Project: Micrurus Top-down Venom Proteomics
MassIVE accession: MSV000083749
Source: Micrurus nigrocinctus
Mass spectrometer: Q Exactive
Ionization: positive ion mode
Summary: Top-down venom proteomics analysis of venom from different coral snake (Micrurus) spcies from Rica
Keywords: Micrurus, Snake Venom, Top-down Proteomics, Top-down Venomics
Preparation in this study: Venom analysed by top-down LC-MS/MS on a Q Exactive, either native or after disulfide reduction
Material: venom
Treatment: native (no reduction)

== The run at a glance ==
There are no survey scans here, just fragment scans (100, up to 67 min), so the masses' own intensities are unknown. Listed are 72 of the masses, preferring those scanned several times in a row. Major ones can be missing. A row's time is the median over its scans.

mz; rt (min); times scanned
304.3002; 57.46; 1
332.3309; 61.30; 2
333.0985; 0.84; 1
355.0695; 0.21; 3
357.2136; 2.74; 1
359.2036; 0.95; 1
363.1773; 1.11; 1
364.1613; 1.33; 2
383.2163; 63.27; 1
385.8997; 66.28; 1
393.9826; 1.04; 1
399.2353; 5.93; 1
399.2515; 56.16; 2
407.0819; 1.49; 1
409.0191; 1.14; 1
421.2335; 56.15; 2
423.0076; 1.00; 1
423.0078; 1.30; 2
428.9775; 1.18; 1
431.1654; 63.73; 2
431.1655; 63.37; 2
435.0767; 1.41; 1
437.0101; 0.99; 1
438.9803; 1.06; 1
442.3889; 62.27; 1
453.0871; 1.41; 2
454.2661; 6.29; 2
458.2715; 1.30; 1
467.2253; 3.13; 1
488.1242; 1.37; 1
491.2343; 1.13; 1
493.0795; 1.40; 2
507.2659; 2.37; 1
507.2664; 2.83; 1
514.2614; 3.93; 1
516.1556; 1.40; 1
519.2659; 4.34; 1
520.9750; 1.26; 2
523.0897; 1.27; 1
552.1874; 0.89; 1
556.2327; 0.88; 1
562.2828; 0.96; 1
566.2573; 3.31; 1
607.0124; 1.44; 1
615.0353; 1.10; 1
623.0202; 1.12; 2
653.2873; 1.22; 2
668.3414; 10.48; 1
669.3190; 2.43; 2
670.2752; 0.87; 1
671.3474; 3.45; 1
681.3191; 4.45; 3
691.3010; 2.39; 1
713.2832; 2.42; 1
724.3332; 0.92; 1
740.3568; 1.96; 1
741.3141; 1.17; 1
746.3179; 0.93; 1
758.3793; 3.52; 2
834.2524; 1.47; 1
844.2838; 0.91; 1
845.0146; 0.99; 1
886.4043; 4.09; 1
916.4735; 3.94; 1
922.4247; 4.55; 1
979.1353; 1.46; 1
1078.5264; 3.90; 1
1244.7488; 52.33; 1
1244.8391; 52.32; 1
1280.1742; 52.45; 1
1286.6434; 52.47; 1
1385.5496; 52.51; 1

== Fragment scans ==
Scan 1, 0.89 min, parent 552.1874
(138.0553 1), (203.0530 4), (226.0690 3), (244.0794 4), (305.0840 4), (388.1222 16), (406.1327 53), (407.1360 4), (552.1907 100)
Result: Fragments: 406.1327 C14H25NNaO11+, 388.1222 C14H23NNaO10+, 305.0840 C10H18NaO9+, 244.0794 C8H15NNaO6+, 226.0690 C8H13NNaO5+, 203.0530 C6H12NaO6+. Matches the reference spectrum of Glycan H-Trisaccharide. Formula C20H35NO15, ion [M+Na]+, structure CC(=O)NC1C(O)OC(CO)C(OC2OC(CO)C(O)C(O)C2OC2OC(C)C(O)C(O)C2O)C1O. The spectrum does not separate it from Glycan Le-X Trisaccharide (CC(=O)NC1C(O)OC(CO)C(OC2OC(CO)C(O)C(O)C2O)C1OC1OC(C)C(O)C(O)C1O). Belongs to Organooxygen compounds.

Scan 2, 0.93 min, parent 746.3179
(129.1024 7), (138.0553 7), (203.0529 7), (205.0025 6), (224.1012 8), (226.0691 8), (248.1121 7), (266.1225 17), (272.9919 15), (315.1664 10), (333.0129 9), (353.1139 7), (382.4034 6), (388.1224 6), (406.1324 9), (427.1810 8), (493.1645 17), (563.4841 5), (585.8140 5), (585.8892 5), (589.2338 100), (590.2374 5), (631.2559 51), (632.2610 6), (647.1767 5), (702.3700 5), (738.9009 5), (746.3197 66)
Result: Ion C28H49N7NaO15+, likely [M+Na]+ of C28H49N7O15; structure open. Another ion of the same compound would help confirm this. (p = 0.88)

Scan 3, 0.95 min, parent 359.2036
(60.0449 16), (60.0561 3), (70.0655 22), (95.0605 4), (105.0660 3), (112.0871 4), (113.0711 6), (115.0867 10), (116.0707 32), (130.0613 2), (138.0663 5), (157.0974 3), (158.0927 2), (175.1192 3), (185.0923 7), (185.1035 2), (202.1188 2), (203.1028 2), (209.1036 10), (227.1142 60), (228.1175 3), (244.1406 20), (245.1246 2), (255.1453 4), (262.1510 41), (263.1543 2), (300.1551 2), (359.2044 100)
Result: Ion C14H27N6O5+, likely [M+H]+ of C14H26N6O5; structure open. (p = 0.98). Likely class: Polypeptides.
Candidates for C14H26N6O5 [M+H]+, with the chance of each: Ser-Arg-Pro, NC(N)=NCCCC(NC(=O)C(N)CO)C(=O)N1CCCC1C(=O)O (0.48) | other (0.52)

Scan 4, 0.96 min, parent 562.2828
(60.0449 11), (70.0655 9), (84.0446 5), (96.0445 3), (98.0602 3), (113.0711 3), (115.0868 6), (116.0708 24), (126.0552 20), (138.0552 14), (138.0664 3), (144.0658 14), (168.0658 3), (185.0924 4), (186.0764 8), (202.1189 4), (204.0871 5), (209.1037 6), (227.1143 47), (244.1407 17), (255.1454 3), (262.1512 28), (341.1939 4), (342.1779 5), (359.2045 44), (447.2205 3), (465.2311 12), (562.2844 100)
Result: Ion C22H40N7O10+, likely [M+H]+ of C22H39N7O10; structure open. (p = 1.00).
Candidates for C22H39N7O10 [M+H]+, with the chance of each: CC(=O)NC1C(OCC(N)C(=O)NC(CCCNC(=N)N)C(=O)N2CCCC2C(=O)O)OC(CO)C(O)C1O (in silico) (0.18) | other (0.82)

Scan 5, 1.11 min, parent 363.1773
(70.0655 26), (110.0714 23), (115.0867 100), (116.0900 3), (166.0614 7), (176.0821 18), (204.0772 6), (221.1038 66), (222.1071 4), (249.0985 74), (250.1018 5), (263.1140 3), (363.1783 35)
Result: Putatively Thyrotropin releasing hormone (C16H22N6O4, [M+H]+): C(Cc1cnc[nH]1)(N=C(O)C1CCC(O)=N1)C(=O)N1CCCC1C(=N)O. Class: Carboxylic acids and derivatives.

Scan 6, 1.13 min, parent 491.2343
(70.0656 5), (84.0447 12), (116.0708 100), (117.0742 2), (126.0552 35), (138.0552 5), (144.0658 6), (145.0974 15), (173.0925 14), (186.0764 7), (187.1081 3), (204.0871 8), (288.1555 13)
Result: Ion C20H35N4O10+, likely [M+H]+ of C20H34N4O10; structure open. (p = 1.00). Likely class: Carboxylic acids and derivatives.
Candidates for C20H34N4O10 [M+H]+, with the chance of each: CC(=O)NC1C(OC(C)C(N)C(=O)NC(C)C(=O)N2CCCC2C(=O)O)OC(CO)C(O)C1O (in silico) (0.18) | other (0.82)

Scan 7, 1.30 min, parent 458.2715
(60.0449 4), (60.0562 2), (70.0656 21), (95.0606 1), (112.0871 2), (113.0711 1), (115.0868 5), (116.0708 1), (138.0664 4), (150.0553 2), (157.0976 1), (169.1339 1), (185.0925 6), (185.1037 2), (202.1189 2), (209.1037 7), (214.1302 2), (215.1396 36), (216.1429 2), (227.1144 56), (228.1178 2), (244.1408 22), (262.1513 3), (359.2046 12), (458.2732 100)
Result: Fragments: 227.1144 C9H15N4O3+, 215.1396 C10H19N2O3+. Ion C19H36N7O6+, likely [M+H]+ of C19H35N7O6; structure open. (p = 0.96). Likely class: Polypeptides.
Candidates for C19H35N7O6 [M+H]+, with the chance of each: CC(C)C(NC(=O)C1CCCN1C(=O)C(CCCNC(=N)N)NC(=O)C(N)CO)C(=O)O (in silico) (0.20) | other (0.80)

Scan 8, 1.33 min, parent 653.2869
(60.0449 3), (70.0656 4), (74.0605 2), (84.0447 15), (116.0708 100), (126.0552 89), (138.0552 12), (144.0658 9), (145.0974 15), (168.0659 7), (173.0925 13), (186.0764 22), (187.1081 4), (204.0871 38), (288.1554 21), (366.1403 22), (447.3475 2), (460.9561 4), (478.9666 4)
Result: Ion C26H45N4O15+, likely [M+H]+ of C26H44N4O15; structure open. (p = 0.97). Likely class: Polypeptides.
Candidates for C26H44N4O15 [M+H]+, with the chance of each: CC(=O)NC1C(OC(C)C(N)C(=O)NC(C)C(=O)N2CCCC2C(=O)O)OC(CO)C(O)C1OC1OC(CO)C(O)C(O)C1O (in silico) (0.18) | other (0.82)

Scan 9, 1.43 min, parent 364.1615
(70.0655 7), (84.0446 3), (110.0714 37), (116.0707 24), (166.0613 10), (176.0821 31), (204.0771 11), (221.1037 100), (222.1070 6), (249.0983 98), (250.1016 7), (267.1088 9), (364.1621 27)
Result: Pglu-his-pro, C16H21N5O5, [M+H]+, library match (level 2). SMILES O=C1CCC(C(=O)NC(Cc2cnc[nH]2)C(=O)N2CCCC2C(=O)O)N1

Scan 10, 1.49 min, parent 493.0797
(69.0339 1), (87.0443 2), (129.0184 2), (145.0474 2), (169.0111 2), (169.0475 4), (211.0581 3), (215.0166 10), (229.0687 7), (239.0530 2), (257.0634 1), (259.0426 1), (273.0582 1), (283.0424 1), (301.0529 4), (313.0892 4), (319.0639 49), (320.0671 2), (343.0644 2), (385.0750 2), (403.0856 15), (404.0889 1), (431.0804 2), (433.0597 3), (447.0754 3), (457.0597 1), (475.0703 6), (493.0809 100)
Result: Ion C16H22NaO16+, likely [M+Na]+ of C16H22O16; structure open. (p = 0.99). Likely class: Carboxylic acids and derivatives.
Candidates for C16H22O16 [M+Na]+, with the chance of each: O=C(O)CC(O)(CC(=O)OCC(O)C(O)COC(=O)CC(O)(CC(=O)O)C(=O)O)C(=O)O (in silico) (0.18) | O=C(O)CC(O)(CC(=O)OCC(O)C(CO)OC(=O)CC(O)(CC(=O)O)C(=O)O)C(=O)O (in silico) (0.03) | other (0.79)

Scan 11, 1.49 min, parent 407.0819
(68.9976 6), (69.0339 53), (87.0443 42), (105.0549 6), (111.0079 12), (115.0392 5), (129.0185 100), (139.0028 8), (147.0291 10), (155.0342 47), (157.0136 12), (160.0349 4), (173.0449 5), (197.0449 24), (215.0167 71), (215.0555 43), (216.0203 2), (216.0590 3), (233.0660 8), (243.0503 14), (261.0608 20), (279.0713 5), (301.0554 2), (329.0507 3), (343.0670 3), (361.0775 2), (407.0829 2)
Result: Peaks explained: 215.0555 C9H11O6+, 197.0449 C9H9O5+, 155.0342 C7H7O4+, 129.0185 C5H5O4+, 87.0443 C4H7O2+, 69.0339 C4H5O+. Ion C15H19O13+, likely [M+H]+ of C15H18O13; structure open. (p = 0.80)

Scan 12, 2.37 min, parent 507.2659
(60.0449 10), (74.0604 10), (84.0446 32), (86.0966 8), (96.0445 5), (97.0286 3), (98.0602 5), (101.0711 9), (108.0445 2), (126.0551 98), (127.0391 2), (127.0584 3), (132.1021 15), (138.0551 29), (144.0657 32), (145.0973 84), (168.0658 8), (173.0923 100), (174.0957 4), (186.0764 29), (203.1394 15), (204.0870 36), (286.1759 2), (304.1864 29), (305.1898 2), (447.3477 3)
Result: Assigned product ions: 173.0923 C7H13N2O3+, 145.0973 C6H13N2O2+, 126.0551 C6H8NO2+. Ion C21H39N4O10+, likely [M+H]+ of C21H38N4O10; structure open. (p = 1.00)

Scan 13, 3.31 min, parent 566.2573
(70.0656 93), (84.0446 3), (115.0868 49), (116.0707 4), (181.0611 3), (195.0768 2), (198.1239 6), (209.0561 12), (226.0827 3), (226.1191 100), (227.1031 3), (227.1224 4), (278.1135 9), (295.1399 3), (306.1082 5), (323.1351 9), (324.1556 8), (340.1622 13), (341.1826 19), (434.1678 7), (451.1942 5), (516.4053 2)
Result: Peaks explained: 226.1191 C10H16N3O3+, 115.0868 C5H11N2O+, 70.0656 C4H8N+. Ion C24H36N7O9+, likely [M+H]+ of C24H35N7O9; structure open. (p = 0.99). Likely class: Polypeptides.
Candidates for C24H35N7O9 [M+H]+, with the chance of each: NC(=O)CCC(NC(=O)C1CCCN1C(=O)C(CC(N)=O)NC(=O)C1CCC(=O)N1)C(=O)N1CCCC1C(=O)O (in silico) (0.16) | other (0.84)

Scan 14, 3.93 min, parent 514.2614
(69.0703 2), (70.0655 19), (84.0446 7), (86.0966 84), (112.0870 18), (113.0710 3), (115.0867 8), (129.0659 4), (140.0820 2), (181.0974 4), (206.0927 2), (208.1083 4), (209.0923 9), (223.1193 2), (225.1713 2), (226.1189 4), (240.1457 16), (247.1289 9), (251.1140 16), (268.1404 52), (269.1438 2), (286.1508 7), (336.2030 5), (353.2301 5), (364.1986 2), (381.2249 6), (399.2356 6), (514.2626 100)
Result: Ion C21H36N7O8+, likely [M+H]+ of C21H35N7O8; structure open. (p = 0.99)

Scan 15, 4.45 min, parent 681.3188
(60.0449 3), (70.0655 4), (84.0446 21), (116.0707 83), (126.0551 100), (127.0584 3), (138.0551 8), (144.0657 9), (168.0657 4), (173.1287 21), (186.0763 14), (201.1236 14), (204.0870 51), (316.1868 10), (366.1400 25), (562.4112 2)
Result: Ion C28H49N4O15+, likely [M+H]+ of C28H48N4O15; structure open. (p = 0.84)

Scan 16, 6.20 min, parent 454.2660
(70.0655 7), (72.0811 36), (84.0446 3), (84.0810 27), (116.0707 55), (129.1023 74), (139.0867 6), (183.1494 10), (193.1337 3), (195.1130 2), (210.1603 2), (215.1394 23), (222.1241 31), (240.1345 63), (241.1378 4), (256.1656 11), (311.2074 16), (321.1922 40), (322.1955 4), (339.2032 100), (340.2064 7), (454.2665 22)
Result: Fragments: 339.2032 C16H27N4O4+, 129.1023 C6H13N2O+. Ion C21H36N5O6+, likely [M+H]+ of C21H35N5O6; structure open. (p = 0.98).
Candidates for C21H35N5O6 [M+H]+, with the chance of each: CC(C)C(NC(=O)C(CCCCN)NC(=O)C1CCC(=O)N1)C(=O)N1CCCC1C(=O)O (in silico) (0.21) | other (0.79)

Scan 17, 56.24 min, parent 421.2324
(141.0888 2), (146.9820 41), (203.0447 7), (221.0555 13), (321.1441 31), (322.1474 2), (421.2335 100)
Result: Fragment formulas: 321.1441 C12H27NaO6P+, 221.0555 C6H15NaO5P+, 203.0447 C6H13NaO4P+, 146.9820 C2H5NaO4P+. Ion C18H39NaO7P+, likely [M+Na]+ of C18H39O7P; structure open. (p = 1.00). Likely class: Organic phosphoric acids and derivatives.
Candidates for C18H39O7P [M+Na]+, with the chance of each: Tri(butoxyethyl)phosphate, CCCCOCCOP(=O)(OCCOCCCC)OCCOCCCC (0.17) | other (0.83)

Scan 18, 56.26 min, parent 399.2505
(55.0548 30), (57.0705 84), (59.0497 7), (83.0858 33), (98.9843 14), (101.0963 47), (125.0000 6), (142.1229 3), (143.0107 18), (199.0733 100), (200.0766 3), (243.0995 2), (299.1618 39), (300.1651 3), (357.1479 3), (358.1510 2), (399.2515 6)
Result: Appears at about the same time as scan 17, and the two masses fit one molecule, C18H39O7P, as [M+Na]+ there and [M+H]+ here. Assigned ions: 299.1618 C12H28O6P+, 199.0733 C6H16O5P+, 101.0963 C6H13O+, 83.0858 C6H11+, 57.0705 C4H9+, 55.0548 C4H7+. [M+H]+ of C18H39O7P: Tri(butoxyethyl)phosphate, CCCCOCCOP(=O)(OCCOCCCC)OCCOCCCC. (p = 0.97).
Candidates for C18H39O7P [M+H]+, with the chance of each: Tri(butoxyethyl)phosphate, CCCCOCCOP(=O)(OCCOCCCC)OCCOCCCC (0.97) | other (0.03)

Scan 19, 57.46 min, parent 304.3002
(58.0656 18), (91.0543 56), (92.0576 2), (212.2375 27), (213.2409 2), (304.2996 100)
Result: [M]+ of C21H38N: Benzododecinium, CCCCCCCCCCCC[N+](C)(C)Cc1ccccc1, or an isomer much like it. (p = 0.97) Likely class: Benzene and substituted derivatives.

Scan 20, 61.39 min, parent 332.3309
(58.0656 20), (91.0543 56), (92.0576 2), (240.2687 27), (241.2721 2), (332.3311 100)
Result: Fragment formulas: 240.2687 C16H34N+, 91.0543 C7H7+, 58.0656 C3H8N+. [M]+ of C23H42N: Benzyl-dimethyl-tetradecylammonium, CCCCCCCCCCCCCC[N+](C)(C)Cc1ccccc1, or an isomer much like it. (p = 0.97) Likely class: Benzene and substituted derivatives.

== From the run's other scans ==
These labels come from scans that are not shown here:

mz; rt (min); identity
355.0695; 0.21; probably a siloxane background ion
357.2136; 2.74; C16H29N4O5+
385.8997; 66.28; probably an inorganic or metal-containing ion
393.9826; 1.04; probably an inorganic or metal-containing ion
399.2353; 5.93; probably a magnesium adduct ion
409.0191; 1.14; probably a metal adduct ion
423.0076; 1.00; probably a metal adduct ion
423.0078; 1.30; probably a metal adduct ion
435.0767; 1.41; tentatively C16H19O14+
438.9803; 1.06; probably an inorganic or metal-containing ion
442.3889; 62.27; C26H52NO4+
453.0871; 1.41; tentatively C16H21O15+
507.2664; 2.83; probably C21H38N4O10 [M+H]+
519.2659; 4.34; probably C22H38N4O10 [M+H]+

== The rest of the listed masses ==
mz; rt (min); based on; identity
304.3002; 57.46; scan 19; Benzododecinium or an isomer, C21H38N [M]+, usually a lab contaminant
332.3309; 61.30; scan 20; Benzyl-dimethyl-tetradecylammonium or an isomer, C23H42N [M]+, usually a lab contaminant
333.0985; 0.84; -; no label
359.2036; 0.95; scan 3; probably C14H26N6O5 [M+H]+
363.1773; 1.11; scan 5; putatively Thyrotropin releasing hormone, C16H22N6O4 [M+H]+
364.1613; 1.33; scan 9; putatively Pglu-his-pro, C16H21N5O5 [M+H]+
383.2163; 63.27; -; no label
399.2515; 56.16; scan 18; Tri(butoxyethyl)phosphate, C18H39O7P [M+H]+, usually a lab contaminant
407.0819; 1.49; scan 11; probably C15H18O13 [M+H]+
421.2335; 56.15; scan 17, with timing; probably [M+Na]+ of the molecule that gives 399.2515 (Tri(butoxyethyl)phosphate), usually a lab contaminant
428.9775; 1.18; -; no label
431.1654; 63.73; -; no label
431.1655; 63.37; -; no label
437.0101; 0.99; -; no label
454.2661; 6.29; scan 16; probably C21H35N5O6 [M+H]+
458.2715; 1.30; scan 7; probably C19H35N7O6 [M+H]+
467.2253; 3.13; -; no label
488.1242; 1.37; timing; probably [M+NH4]+ of the molecule that gives 493.0795 (C16H22O16)
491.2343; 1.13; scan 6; probably C20H34N4O10 [M+H]+
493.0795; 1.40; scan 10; probably C16H22O16 [M+Na]+
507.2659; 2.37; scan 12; probably C21H38N4O10 [M+H]+
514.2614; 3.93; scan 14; probably C21H35N7O8 [M+H]+
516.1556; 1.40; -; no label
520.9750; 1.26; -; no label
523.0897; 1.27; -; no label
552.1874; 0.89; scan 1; putatively Glycan H-Trisaccharide or an isomer, C20H35NO15 [M+Na]+
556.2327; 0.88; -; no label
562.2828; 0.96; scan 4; probably C22H39N7O10 [M+H]+
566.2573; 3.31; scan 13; probably C24H35N7O9 [M+H]+
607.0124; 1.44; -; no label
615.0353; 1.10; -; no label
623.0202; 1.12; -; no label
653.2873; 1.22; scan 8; probably C26H44N4O15 [M+H]+
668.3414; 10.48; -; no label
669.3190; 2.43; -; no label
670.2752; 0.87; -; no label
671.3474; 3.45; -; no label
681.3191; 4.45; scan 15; probably C28H48N4O15 [M+H]+
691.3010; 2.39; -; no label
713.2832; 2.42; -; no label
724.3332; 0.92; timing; probably [M+H]+ of the molecule that gives 746.3179 (C28H49N7O15)
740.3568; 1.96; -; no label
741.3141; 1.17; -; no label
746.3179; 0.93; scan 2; probably C28H49N7O15 [M+Na]+
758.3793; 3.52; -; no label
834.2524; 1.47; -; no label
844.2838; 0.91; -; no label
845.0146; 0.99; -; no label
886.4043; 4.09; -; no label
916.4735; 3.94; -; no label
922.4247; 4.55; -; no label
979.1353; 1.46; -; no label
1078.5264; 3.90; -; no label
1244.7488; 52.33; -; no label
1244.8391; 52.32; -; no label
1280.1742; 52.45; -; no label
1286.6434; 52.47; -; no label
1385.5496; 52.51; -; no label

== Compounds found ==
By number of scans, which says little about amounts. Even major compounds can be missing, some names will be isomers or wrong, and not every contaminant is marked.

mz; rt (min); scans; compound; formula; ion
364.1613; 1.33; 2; putatively Pglu-his-pro; C16H21N5O5; [M+H]+
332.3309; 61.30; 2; Benzyl-dimethyl-tetradecylammonium or an isomer, usually a lab contaminant; C23H42N; [M]+
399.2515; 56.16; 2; Tri(butoxyethyl)phosphate, usually a lab contaminant; C18H39O7P; [M+H]+
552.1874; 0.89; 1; putatively Glycan H-Trisaccharide or an isomer; C20H35NO15; [M+Na]+
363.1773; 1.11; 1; putatively Thyrotropin releasing hormone; C16H22N6O4; [M+H]+
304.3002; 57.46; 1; Benzododecinium or an isomer, usually a lab contaminant; C21H38N; [M]+